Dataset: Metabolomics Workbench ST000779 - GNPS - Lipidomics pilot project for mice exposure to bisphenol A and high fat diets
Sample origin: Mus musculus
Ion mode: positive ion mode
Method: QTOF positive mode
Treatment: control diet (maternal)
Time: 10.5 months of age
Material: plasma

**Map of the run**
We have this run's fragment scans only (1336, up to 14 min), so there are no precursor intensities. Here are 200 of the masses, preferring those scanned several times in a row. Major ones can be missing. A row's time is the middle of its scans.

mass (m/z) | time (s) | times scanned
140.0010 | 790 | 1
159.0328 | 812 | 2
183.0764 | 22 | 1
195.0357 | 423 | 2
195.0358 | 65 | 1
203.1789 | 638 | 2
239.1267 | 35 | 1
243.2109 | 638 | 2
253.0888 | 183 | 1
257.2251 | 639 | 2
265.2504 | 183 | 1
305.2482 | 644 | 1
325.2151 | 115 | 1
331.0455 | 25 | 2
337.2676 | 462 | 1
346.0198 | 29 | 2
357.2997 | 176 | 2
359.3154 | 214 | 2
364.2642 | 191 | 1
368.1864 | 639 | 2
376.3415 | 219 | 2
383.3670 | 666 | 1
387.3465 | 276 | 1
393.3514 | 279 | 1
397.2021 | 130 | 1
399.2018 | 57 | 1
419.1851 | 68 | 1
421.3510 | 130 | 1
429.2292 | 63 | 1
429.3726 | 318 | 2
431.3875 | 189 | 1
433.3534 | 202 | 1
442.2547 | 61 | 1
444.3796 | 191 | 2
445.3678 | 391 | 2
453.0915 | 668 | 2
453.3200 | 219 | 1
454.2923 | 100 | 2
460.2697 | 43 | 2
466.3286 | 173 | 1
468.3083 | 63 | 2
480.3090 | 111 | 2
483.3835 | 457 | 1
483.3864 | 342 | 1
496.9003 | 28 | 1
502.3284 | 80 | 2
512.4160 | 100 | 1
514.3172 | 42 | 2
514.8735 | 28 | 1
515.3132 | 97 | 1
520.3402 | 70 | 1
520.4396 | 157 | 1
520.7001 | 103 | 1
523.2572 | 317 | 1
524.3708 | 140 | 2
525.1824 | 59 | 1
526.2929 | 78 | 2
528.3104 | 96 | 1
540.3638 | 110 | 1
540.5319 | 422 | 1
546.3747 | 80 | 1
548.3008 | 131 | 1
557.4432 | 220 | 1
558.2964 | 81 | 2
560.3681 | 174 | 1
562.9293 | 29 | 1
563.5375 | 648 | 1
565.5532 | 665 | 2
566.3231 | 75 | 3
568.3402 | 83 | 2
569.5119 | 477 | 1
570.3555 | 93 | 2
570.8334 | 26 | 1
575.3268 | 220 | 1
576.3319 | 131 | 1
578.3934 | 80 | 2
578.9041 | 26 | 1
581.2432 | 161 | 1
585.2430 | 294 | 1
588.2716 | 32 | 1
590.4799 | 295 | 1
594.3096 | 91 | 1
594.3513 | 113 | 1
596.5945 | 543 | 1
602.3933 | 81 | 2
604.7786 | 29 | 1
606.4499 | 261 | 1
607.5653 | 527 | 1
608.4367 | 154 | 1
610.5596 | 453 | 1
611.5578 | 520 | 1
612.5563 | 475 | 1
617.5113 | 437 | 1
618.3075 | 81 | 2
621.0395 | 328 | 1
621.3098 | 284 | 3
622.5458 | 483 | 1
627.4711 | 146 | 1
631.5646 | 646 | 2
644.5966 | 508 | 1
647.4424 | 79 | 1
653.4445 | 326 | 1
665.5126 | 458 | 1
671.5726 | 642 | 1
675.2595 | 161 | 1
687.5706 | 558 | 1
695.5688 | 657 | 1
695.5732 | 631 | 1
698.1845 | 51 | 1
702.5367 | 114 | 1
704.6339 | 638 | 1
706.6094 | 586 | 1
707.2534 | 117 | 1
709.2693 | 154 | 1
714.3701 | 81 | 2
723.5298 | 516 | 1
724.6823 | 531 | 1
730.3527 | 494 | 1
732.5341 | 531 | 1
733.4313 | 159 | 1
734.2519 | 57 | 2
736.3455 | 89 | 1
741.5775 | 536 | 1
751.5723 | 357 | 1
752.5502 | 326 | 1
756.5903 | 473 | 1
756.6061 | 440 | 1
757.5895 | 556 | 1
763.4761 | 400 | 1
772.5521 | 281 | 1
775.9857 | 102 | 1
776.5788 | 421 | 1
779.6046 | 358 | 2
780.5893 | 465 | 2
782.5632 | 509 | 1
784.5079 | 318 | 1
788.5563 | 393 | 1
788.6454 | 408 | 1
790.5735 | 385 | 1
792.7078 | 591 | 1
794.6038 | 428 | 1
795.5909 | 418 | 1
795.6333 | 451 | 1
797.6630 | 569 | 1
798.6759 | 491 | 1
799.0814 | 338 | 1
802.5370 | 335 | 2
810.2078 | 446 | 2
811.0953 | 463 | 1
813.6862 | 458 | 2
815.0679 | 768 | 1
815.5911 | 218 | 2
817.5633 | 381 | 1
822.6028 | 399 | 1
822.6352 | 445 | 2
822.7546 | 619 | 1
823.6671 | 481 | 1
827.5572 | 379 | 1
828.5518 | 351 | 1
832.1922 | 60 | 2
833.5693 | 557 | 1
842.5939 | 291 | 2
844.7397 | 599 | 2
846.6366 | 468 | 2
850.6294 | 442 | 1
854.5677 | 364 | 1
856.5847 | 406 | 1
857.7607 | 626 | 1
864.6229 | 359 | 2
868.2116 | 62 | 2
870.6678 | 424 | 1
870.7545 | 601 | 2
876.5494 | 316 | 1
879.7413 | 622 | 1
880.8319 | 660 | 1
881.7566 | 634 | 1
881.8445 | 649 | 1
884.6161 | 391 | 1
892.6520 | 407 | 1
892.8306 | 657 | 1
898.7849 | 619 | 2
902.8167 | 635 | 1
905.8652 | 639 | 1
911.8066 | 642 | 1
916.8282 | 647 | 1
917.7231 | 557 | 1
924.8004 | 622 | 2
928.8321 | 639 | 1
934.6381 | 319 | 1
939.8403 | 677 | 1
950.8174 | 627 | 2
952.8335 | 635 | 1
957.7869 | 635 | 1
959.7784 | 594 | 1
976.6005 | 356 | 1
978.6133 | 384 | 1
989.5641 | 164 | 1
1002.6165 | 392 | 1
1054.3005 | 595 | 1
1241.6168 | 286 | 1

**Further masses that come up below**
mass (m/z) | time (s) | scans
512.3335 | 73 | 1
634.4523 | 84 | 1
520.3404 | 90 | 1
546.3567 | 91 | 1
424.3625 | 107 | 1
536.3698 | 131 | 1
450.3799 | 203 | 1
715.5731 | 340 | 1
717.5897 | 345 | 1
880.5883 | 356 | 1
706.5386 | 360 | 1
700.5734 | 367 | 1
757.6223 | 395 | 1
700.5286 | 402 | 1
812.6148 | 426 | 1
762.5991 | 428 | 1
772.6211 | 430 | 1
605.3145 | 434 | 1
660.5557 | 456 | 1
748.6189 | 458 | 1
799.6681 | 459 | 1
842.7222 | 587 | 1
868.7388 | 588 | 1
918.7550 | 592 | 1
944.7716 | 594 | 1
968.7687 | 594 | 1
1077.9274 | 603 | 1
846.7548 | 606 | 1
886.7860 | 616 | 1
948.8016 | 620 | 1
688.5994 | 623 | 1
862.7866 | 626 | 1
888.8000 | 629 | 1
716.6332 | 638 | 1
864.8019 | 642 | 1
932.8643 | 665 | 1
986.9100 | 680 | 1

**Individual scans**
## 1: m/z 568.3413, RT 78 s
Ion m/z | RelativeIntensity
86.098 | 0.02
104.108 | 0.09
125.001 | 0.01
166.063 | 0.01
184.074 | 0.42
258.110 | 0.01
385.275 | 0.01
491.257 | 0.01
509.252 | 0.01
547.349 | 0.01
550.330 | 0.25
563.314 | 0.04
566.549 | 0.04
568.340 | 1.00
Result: [M+H]+ of LPC 22:6, C30H50NO7P (rule-based lipid annotation). The chain is known only by its carbons and double bonds.
Peaks: 104.108 C5H14NO+ | 184.074 C5H15NO4P+ | 550.330 C30H49NO6P+ loss of H2O | 568.340 C30H51NO7P+ precursor

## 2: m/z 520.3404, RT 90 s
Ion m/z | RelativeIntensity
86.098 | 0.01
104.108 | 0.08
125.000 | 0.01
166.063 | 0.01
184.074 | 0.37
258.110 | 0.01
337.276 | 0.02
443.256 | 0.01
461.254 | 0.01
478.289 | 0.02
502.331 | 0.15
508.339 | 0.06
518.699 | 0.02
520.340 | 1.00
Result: LPC 18:2, C26H50NO7P, [M+H]+; lysophosphatidylcholine by its class-specific fragments.
Peaks: 184.074 C5H15NO4P+ | 337.276 C21H37O3+ | 502.331 C26H49NO6P+ loss of H2O | 520.340 C26H51NO7P+ precursor

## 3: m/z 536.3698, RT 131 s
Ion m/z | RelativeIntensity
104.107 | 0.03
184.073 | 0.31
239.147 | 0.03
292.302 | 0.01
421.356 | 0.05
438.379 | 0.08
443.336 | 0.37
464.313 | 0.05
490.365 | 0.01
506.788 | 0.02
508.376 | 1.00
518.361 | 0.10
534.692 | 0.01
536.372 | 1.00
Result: Fragments are those of a lysophosphatidylcholine. Mass fits LPC 19:1, C27H54NO7P, as [M+H]+. Double-bond position and branching are not determined.
Peaks: 184.073 C5H15NO4P+ | 464.313 C23H47NO6P+ loss of C4H8O | 508.376 C26H55NO6P+ loss of CO | 518.361 C27H53NO6P+ loss of H2O | 536.372 C27H55NO7P+ precursor

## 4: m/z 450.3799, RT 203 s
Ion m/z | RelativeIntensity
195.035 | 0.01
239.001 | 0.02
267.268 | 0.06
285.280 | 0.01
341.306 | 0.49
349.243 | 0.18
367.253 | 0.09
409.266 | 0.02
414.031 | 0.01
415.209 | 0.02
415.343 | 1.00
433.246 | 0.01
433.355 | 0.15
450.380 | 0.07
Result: [M+NH4]+ of C24H48O6; a weak lead is 3-(2,3-Dihydroxypropoxy)-2-hydroxypropyl stearate, CCCCCCCCCCCCCCCCCC(=O)OCC(O)COCC(O)CO or something close to it. Estimated probability 0.63. Class: Glycerolipids.
Peaks: 341.306 C21H41O3+ | 415.343 C24H47O5+ loss of H2O + NH3 | 433.355 C24H49O6+ loss of NH3 | 450.380 C24H52NO6+ precursor

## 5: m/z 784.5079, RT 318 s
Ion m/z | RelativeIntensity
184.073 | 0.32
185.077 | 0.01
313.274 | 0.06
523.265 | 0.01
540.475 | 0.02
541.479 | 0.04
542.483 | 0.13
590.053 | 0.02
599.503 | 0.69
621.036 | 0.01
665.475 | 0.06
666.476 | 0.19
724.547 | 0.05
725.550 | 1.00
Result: phosphatidylserine; PS 36:4; C42H74NO10P; [M+H]+. Sum composition; the individual chains are not resolved.
Peaks: 313.274 C19H37O3+ | 599.503 C39H67O4+ | 665.475 C35H70O9P+

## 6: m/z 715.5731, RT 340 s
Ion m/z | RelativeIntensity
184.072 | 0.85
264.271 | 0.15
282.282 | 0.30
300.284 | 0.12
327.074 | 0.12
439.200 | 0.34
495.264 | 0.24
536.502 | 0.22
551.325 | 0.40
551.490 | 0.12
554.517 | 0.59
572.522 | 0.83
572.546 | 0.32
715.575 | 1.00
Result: Lipid: SM 35:2;O2 (C40H79N2O6P, [M+H]+). Only the total of carbons and double bonds is known.
Peaks: 551.490 C30H68N2O4P+ | 715.575 C40H80N2O6P+ precursor

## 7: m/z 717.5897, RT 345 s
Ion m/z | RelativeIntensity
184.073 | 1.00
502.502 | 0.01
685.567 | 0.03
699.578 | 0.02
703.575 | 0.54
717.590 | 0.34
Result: SM 35:1;O2, C40H81N2O6P, [M+H]+; sphingomyelin by its class-specific fragments.
Peaks: 184.073 C5H15NO4P+ | 703.575 C39H80N2O6P+ loss of CH2 | 717.590 C40H82N2O6P+ precursor

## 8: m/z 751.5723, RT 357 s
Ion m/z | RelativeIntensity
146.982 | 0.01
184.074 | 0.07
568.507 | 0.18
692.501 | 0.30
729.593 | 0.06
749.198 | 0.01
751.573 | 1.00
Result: Lipid SM 36:2;O2 (C41H81N2O6P, [M+Na]+); chains and positions are not fixed. Estimated probability 0.96.
Peaks: 568.507 C36H67NNaO2+ | 692.501 C38H72NNaO6P+ loss of C3H9N | 751.573 C41H81N2NaO6P+ precursor

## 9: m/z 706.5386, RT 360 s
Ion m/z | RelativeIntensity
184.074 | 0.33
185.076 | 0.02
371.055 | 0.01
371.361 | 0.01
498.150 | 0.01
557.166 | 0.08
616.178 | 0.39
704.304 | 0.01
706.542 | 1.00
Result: Level 3: PC 30:0 | C38H76NO8P | [M+H]+. Only the total of carbons and double bonds is known.
Peaks: 184.074 C5H15NO4P+ | 706.542 C38H77NO8P+ precursor

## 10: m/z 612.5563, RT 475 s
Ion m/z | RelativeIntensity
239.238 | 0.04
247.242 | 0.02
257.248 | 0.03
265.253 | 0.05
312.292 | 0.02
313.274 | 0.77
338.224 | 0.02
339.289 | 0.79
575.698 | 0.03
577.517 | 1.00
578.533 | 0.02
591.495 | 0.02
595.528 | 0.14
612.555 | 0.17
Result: DG 16:0_18:1, C37H70O5, [M+NH4]+; diacylglycerol by its class-specific fragments.
Peaks: 239.238 C16H31O+ | 265.253 C18H33O+ | 313.274 C19H37O3+ | 339.289 C21H39O3+ | 595.528 C37H71O5+ loss of NH3 | 612.555 C37H74NO5+ precursor

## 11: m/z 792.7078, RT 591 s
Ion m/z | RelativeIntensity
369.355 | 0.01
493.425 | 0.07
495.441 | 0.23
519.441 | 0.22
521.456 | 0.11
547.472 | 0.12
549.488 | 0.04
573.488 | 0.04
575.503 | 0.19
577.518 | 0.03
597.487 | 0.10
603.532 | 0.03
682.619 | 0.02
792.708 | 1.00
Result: [M+NH4]+ of TG 46:2, C49H90O6 (rule-based lipid annotation).
Peaks: 369.355 C27H45+ | 493.425 C31H57O4+ | 495.441 C31H59O4+ | 519.441 C33H59O4+ | 521.456 C33H61O4+ | 547.472 C35H63O4+ | 549.488 C35H65O4+ | 575.503 C37H67O4+ | 577.518 C37H69O4+ | 792.708 C49H94NO6+ precursor

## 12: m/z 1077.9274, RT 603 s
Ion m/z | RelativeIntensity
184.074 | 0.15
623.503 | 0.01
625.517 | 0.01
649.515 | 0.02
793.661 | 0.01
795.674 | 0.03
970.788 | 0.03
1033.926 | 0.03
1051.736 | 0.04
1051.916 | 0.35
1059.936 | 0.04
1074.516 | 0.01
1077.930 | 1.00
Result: Tentatively the lipid SM 60:4;O3 (C65H125N2O7P, [M+H]+). Estimated probability 0.50.
Peaks: 184.074 C5H15NO4P+ | 795.674 C47H92N2O5P+ | 1051.916 C63H124N2O7P+ loss of C2H2 | 1077.930 C65H126N2O7P+ precursor

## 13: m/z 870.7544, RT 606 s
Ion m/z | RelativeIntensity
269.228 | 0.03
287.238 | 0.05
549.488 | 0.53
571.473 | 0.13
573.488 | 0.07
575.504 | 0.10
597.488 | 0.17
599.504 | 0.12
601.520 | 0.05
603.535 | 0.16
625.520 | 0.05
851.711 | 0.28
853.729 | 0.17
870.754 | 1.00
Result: [M+NH4]+ of TG 52:5, C55H96O6 (rule-based lipid annotation). Sum composition; the individual chains are not resolved.
Peaks: 269.228 C20H29+ | 287.238 C20H31O+ | 549.488 C35H65O4+ | 571.473 C37H63O4+ | 573.488 C37H65O4+ | 575.504 C37H67O4+ | 597.488 C39H65O4+ | 599.504 C39H67O4+ | 601.520 C39H69O4+ | 603.535 C39H71O4+ | 625.520 C41H69O4+ | 853.729 C55H97O6+ loss of NH3 | 870.754 C55H100NO6+ precursor

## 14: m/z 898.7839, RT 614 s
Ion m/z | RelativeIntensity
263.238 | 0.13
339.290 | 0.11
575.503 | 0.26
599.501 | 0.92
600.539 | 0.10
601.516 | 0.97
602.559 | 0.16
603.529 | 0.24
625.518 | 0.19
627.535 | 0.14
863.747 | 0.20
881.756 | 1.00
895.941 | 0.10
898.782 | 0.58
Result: [M+NH4]+ of TG 54:5, C57H100O6 (rule-based lipid annotation).
Peaks: 263.238 C18H31O+ | 339.290 C21H39O3+ | 575.503 C37H67O4+ | 600.539 C39H70NO3+ | 625.518 C41H69O4+ | 627.535 C41H71O4+ | 863.747 C57H99O5+ loss of H2O + NH3 | 898.782 C57H104NO6+ precursor

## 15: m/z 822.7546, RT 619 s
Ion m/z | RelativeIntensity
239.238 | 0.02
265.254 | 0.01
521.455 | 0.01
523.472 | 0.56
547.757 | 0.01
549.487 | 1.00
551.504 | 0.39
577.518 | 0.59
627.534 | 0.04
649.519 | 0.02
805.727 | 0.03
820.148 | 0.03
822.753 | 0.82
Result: Lipid: TG 48:1 (C51H96O6, [M+NH4]+). Only the total of carbons and double bonds is known.
Peaks: 523.472 C33H63O4+ | 549.487 C35H65O4+ | 551.504 C35H67O4+ | 577.518 C37H69O4+ | 822.753 C51H100NO6+ precursor

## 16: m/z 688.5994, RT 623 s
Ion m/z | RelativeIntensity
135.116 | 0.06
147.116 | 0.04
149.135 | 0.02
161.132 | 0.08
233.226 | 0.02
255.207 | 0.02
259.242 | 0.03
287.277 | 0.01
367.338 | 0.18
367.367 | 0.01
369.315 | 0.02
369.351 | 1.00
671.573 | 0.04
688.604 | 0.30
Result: Tentatively the lipid CE 20:5 (C47H74O2, [M+NH4]+). Estimated probability 0.65.
Peaks: 367.338 C27H43+ | 369.351 C27H45+ | 688.604 C47H78NO2+ precursor

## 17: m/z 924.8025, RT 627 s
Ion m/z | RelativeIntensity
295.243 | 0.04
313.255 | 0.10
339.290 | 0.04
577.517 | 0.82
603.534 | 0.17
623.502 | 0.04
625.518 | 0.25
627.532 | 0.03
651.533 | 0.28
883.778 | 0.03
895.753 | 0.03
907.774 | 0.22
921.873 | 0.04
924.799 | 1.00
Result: [M+NH4]+ of TG 56:6, C59H102O6 (rule-based lipid annotation).
Peaks: 295.243 C22H31+ | 339.290 C21H39O3+ | 603.534 C39H71O4+ | 623.502 C41H67O4+ | 625.518 C41H69O4+ | 651.533 C43H71O4+ | 907.774 C59H103O6+ loss of NH3 | 924.799 C59H106NO6+ precursor

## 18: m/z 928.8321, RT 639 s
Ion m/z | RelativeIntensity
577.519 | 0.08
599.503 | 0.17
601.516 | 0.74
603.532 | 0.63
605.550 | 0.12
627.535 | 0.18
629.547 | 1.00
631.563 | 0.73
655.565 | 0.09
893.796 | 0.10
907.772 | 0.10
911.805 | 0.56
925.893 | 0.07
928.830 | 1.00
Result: [M+NH4]+ of TG 56:4, C59H106O6 (rule-based lipid annotation). Sum composition; the individual chains are not resolved.
Peaks: 577.519 C37H69O4+ | 599.503 C39H67O4+ | 605.550 C39H73O4+ | 627.535 C41H71O4+ | 655.565 C43H75O4+ | 893.796 C59H105O5+ loss of H2O + NH3 | 911.805 C59H107O6+ loss of NH3 | 928.830 C59H110NO6+ precursor

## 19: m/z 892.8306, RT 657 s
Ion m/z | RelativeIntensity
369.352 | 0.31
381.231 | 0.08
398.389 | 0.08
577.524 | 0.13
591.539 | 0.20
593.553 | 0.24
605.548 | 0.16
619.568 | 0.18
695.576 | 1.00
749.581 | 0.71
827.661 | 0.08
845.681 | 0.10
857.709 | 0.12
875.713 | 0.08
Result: Level 3: TG 53:1 | C56H106O6 | [M+NH4]+.
Peaks: 369.352 C27H45+ | 591.539 C38H71O4+ | 593.553 C38H73O4+ | 619.568 C40H75O4+

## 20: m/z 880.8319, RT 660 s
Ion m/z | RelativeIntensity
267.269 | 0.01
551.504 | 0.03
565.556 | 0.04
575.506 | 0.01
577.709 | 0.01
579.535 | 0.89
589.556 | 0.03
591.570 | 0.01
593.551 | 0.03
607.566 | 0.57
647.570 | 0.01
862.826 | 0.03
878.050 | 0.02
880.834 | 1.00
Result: triacylglycerol; TG 52:0; C55H106O6; [M+NH4]+.
Peaks: 565.556 C37H73O3+ | 579.535 C37H71O4+ | 607.566 C39H75O4+ | 880.834 C55H110NO6+ precursor

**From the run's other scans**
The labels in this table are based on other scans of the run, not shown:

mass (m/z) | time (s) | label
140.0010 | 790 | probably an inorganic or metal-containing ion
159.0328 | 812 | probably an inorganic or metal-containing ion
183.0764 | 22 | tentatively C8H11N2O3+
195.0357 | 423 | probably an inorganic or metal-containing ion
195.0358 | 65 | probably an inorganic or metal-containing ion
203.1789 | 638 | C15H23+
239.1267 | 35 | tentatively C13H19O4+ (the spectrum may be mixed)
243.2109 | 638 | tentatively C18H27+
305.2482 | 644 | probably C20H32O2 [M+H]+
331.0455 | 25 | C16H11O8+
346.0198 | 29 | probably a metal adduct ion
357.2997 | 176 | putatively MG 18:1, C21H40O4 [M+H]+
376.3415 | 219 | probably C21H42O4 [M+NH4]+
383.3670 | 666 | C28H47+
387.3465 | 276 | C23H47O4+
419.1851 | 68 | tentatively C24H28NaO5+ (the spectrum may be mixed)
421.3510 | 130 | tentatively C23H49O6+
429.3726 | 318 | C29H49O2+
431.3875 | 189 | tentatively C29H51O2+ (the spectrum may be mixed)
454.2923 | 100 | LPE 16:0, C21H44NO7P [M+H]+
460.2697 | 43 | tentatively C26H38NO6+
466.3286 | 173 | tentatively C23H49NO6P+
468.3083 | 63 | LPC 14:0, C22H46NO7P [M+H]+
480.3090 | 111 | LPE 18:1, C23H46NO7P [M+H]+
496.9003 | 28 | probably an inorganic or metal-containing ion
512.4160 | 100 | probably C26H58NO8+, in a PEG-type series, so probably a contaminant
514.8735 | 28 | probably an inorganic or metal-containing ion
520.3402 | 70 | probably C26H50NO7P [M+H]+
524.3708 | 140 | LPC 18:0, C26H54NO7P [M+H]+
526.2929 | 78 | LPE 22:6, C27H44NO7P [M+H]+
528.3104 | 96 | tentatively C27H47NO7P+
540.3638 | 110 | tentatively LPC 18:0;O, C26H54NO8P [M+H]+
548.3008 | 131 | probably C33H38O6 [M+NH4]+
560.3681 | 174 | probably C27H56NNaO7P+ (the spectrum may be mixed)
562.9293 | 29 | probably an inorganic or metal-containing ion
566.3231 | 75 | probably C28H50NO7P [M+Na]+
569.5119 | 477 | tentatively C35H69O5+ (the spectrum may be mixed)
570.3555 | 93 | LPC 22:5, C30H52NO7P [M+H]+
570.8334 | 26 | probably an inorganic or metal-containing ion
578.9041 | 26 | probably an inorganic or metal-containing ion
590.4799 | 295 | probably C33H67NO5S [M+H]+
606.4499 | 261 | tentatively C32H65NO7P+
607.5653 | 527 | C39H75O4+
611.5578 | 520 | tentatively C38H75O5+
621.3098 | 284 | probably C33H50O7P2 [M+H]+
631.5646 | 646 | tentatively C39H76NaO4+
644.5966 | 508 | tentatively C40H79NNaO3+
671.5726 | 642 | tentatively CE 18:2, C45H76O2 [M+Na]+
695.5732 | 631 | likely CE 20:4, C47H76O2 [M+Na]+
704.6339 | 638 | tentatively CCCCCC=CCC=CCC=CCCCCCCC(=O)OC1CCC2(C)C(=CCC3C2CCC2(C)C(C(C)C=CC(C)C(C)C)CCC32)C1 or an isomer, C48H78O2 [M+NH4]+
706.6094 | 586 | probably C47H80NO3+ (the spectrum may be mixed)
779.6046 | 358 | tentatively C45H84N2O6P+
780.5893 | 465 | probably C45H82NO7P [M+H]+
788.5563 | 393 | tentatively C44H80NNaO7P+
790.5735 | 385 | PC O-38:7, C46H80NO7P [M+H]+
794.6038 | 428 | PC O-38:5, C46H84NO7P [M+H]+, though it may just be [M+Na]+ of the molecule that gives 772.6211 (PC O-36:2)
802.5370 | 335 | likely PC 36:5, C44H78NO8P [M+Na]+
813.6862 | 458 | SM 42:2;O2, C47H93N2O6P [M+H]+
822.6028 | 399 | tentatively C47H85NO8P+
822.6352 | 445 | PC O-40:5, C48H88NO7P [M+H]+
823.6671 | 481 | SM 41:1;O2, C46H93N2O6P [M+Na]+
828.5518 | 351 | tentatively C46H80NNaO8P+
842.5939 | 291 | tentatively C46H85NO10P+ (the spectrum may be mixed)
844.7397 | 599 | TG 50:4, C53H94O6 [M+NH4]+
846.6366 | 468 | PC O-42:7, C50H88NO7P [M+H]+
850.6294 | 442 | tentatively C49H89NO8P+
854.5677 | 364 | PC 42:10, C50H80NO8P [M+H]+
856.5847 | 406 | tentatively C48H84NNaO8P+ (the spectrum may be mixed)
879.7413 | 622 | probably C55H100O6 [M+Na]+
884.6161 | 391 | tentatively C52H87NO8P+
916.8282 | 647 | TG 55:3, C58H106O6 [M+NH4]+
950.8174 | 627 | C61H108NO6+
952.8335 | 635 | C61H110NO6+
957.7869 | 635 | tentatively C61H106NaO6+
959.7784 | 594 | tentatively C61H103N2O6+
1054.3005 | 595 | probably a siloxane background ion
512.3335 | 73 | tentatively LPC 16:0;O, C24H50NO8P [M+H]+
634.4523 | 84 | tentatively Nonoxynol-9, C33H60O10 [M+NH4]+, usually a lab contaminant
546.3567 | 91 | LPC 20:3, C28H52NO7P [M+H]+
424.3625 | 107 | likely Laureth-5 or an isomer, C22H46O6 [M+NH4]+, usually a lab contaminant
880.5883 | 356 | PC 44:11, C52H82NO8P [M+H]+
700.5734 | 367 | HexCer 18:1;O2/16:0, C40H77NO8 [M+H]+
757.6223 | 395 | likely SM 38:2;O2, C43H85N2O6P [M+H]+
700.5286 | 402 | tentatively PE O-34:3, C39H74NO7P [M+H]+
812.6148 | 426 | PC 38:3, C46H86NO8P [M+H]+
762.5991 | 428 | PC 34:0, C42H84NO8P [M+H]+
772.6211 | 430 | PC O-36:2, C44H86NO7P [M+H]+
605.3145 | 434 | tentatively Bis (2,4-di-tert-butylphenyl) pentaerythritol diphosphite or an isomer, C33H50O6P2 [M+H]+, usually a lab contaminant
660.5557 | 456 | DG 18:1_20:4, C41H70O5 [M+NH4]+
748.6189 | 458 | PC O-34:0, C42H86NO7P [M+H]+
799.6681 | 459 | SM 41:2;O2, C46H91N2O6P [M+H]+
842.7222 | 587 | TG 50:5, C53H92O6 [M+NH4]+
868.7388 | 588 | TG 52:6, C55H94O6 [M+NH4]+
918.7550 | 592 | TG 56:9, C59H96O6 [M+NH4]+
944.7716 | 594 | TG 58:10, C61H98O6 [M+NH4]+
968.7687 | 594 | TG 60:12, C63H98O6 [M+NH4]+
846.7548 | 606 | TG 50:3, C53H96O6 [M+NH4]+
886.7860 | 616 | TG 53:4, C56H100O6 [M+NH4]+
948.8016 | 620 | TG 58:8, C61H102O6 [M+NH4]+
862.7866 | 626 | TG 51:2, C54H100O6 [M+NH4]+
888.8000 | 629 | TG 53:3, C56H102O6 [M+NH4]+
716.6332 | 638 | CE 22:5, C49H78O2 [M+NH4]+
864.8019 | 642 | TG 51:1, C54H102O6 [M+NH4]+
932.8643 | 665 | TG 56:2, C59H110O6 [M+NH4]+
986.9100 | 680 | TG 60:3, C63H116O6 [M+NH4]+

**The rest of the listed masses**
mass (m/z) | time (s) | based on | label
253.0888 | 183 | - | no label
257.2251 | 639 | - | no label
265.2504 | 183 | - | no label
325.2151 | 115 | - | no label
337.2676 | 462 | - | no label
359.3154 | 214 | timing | probably [M+H]+ of the molecule that gives 376.3415 (C21H42O4)
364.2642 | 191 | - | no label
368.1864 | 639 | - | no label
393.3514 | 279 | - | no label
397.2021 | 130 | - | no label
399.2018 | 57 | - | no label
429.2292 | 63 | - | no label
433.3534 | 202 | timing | probably [M+H]+ of the molecule that gives 450.3799 (C24H48O6), usually a lab contaminant
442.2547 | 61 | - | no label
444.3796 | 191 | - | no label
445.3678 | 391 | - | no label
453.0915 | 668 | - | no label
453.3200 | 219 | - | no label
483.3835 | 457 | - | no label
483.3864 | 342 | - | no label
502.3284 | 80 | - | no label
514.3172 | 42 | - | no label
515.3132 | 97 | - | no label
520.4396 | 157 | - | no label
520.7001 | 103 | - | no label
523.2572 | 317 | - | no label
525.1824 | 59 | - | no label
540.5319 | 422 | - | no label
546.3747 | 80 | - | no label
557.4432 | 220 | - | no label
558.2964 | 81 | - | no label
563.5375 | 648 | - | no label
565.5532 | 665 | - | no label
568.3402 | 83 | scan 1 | LPC 22:6, C30H50NO7P [M+H]+
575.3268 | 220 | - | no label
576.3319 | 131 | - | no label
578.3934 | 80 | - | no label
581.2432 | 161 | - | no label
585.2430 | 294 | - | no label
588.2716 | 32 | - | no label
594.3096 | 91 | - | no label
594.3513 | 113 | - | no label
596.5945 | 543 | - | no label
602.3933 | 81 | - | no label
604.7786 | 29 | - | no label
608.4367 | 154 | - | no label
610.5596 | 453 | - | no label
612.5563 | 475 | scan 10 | DG 16:0_18:1, C37H70O5 [M+NH4]+
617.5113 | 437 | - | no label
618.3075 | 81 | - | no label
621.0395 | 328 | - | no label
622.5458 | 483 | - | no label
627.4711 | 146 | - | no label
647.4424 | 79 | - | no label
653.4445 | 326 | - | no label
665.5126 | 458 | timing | probably [M+Na]+ of the molecule that gives 660.5557 (DG 18:1_20:4)
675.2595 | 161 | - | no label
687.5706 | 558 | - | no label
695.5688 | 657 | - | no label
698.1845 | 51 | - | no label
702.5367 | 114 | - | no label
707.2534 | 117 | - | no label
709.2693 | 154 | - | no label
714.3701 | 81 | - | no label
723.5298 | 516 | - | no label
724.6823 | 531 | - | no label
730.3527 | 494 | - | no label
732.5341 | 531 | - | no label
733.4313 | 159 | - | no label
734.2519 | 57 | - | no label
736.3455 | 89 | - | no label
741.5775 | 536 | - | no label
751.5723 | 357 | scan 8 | SM 36:2;O2, C41H81N2O6P [M+Na]+
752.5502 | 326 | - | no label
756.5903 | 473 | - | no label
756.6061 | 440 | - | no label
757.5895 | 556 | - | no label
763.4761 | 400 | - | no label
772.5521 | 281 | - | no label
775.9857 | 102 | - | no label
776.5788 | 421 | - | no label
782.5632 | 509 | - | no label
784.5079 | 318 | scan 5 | PS 36:4, C42H74NO10P [M+H]+
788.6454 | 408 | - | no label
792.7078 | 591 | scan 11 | TG 46:2, C49H90O6 [M+NH4]+
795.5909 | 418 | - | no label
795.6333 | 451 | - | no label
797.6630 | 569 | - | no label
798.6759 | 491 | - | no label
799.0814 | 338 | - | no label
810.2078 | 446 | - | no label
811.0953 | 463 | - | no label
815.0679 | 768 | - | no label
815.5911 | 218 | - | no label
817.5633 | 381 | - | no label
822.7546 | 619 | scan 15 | TG 48:1, C51H96O6 [M+NH4]+
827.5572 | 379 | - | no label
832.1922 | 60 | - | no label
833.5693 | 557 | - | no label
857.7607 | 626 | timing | probably [M+H]+ of the molecule that gives 879.7413 (C55H100O6)
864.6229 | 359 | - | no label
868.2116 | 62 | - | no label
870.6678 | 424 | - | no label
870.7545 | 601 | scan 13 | TG 52:5, C55H96O6 [M+NH4]+
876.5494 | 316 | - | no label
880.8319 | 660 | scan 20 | TG 52:0, C55H106O6 [M+NH4]+
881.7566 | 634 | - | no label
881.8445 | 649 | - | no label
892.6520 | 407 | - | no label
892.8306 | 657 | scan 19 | TG 53:1, C56H106O6 [M+NH4]+
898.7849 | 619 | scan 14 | TG 54:5, C57H100O6 [M+NH4]+
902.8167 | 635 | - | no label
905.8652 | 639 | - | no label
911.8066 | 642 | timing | probably [M+H]+ of the molecule that gives 928.8321 (TG 56:4)
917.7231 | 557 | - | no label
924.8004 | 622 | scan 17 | TG 56:6, C59H102O6 [M+NH4]+
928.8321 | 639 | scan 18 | TG 56:4, C59H106O6 [M+NH4]+
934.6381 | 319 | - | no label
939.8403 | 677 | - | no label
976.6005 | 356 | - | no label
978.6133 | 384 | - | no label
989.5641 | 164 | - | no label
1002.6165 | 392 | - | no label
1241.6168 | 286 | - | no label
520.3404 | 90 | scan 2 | LPC 18:2, C26H50NO7P [M+H]+
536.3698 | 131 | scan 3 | LPC 19:1, C27H54NO7P [M+H]+
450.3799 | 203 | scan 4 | tentatively 3-(2,3-Dihydroxypropoxy)-2-hydroxypropyl stearate or an isomer, C24H48O6 [M+NH4]+, usually a lab contaminant
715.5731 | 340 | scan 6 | SM 35:2;O2, C40H79N2O6P [M+H]+
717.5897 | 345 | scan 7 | SM 35:1;O2, C40H81N2O6P [M+H]+
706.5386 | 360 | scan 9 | PC 30:0, C38H76NO8P [M+H]+
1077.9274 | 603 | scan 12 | tentatively SM 60:4;O3, C65H125N2O7P [M+H]+
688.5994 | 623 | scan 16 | tentatively CE 20:5, C47H74O2 [M+NH4]+

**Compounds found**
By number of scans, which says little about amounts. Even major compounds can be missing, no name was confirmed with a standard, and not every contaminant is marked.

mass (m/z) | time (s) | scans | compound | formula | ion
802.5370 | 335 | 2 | likely PC 36:5 | C44H78NO8P | [M+Na]+
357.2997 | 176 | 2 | putatively MG 18:1 | C21H40O4 | [M+H]+
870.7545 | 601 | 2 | TG 52:5 | C55H96O6 | [M+NH4]+
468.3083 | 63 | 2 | LPC 14:0 | C22H46NO7P | [M+H]+
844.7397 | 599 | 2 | TG 50:4 | C53H94O6 | [M+NH4]+
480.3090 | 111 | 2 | LPE 18:1 | C23H46NO7P | [M+H]+
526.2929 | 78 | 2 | LPE 22:6 | C27H44NO7P | [M+H]+
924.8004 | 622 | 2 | TG 56:6 | C59H102O6 | [M+NH4]+
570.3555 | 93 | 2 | LPC 22:5 | C30H52NO7P | [M+H]+
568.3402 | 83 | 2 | LPC 22:6 | C30H50NO7P | [M+H]+
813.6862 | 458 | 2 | SM 42:2;O2 | C47H93N2O6P | [M+H]+
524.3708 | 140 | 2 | LPC 18:0 | C26H54NO7P | [M+H]+
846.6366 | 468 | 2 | PC O-42:7 | C50H88NO7P | [M+H]+
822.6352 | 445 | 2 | PC O-40:5 | C48H88NO7P | [M+H]+
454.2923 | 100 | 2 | LPE 16:0 | C21H44NO7P | [M+H]+
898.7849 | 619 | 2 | TG 54:5 | C57H100O6 | [M+NH4]+
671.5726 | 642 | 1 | tentatively CE 18:2 | C45H76O2 | [M+Na]+
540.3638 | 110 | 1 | tentatively LPC 18:0;O | C26H54NO8P | [M+H]+
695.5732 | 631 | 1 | likely CE 20:4 | C47H76O2 | [M+Na]+
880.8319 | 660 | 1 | TG 52:0 | C55H106O6 | [M+NH4]+
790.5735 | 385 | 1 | PC O-38:7 | C46H80NO7P | [M+H]+
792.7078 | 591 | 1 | TG 46:2 | C49H90O6 | [M+NH4]+
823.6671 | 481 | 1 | SM 41:1;O2 | C46H93N2O6P | [M+Na]+
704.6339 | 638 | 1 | tentatively CCCCCC=CCC=CCC=CCCCCCCC(=O)OC1CCC2(C)C(=CCC3C2CCC2(C)C(C(C)C=CC(C)C(C)C)CCC32)C1 or an isomer | C48H78O2 | [M+NH4]+
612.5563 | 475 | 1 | DG 16:0_18:1 | C37H70O5 | [M+NH4]+
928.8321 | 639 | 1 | TG 56:4 | C59H106O6 | [M+NH4]+
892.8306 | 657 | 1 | TG 53:1 | C56H106O6 | [M+NH4]+
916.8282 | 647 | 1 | TG 55:3 | C58H106O6 | [M+NH4]+
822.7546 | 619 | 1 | TG 48:1 | C51H96O6 | [M+NH4]+
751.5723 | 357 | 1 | SM 36:2;O2 | C41H81N2O6P | [M+Na]+
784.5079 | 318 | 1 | PS 36:4 | C42H74NO10P | [M+H]+
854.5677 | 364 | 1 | PC 42:10 | C50H80NO8P | [M+H]+
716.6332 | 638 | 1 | CE 22:5 | C49H78O2 | [M+NH4]+
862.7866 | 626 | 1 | TG 51:2 | C54H100O6 | [M+NH4]+
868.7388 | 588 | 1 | TG 52:6 | C55H94O6 | [M+NH4]+
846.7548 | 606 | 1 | TG 50:3 | C53H96O6 | [M+NH4]+
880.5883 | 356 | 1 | PC 44:11 | C52H82NO8P | [M+H]+
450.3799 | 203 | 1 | tentatively 3-(2,3-Dihydroxypropoxy)-2-hydroxypropyl stearate or an isomer, usually a lab contaminant | C24H48O6 | [M+NH4]+
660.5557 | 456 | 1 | DG 18:1_20:4 | C41H70O5 | [M+NH4]+
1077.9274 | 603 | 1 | tentatively SM 60:4;O3 | C65H125N2O7P | [M+H]+
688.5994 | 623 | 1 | tentatively CE 20:5 | C47H74O2 | [M+NH4]+
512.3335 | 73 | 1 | tentatively LPC 16:0;O | C24H50NO8P | [M+H]+
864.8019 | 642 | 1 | TG 51:1 | C54H102O6 | [M+NH4]+
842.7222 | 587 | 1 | TG 50:5 | C53H92O6 | [M+NH4]+
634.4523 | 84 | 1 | tentatively Nonoxynol-9, usually a lab contaminant | C33H60O10 | [M+NH4]+
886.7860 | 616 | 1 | TG 53:4 | C56H100O6 | [M+NH4]+
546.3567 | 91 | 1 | LPC 20:3 | C28H52NO7P | [M+H]+
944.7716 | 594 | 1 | TG 58:10 | C61H98O6 | [M+NH4]+
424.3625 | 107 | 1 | likely Laureth-5 or an isomer, usually a lab contaminant | C22H46O6 | [M+NH4]+
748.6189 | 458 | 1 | PC O-34:0 | C42H86NO7P | [M+H]+
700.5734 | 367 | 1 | HexCer 18:1;O2/16:0 | C40H77NO8 | [M+H]+
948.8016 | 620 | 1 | TG 58:8 | C61H102O6 | [M+NH4]+
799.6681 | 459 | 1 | SM 41:2;O2 | C46H91N2O6P | [M+H]+
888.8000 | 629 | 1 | TG 53:3 | C56H102O6 | [M+NH4]+
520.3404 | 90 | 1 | LPC 18:2 | C26H50NO7P | [M+H]+
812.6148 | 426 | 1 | PC 38:3 | C46H86NO8P | [M+H]+
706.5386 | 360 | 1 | PC 30:0 | C38H76NO8P | [M+H]+
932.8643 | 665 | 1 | TG 56:2 | C59H110O6 | [M+NH4]+
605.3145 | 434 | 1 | tentatively Bis (2,4-di-tert-butylphenyl) pentaerythritol diphosphite or an isomer, usually a lab contaminant | C33H50O6P2 | [M+H]+
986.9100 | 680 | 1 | TG 60:3 | C63H116O6 | [M+NH4]+
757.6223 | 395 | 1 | likely SM 38:2;O2 | C43H85N2O6P | [M+H]+
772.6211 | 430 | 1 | PC O-36:2 | C44H86NO7P | [M+H]+
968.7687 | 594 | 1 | TG 60:12 | C63H98O6 | [M+NH4]+
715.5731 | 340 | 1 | SM 35:2;O2 | C40H79N2O6P | [M+H]+
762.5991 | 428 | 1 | PC 34:0 | C42H84NO8P | [M+H]+
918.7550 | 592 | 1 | TG 56:9 | C59H96O6 | [M+NH4]+
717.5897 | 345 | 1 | SM 35:1;O2 | C40H81N2O6P | [M+H]+
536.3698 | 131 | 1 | LPC 19:1 | C27H54NO7P | [M+H]+
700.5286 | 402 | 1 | tentatively PE O-34:3 | C39H74NO7P | [M+H]+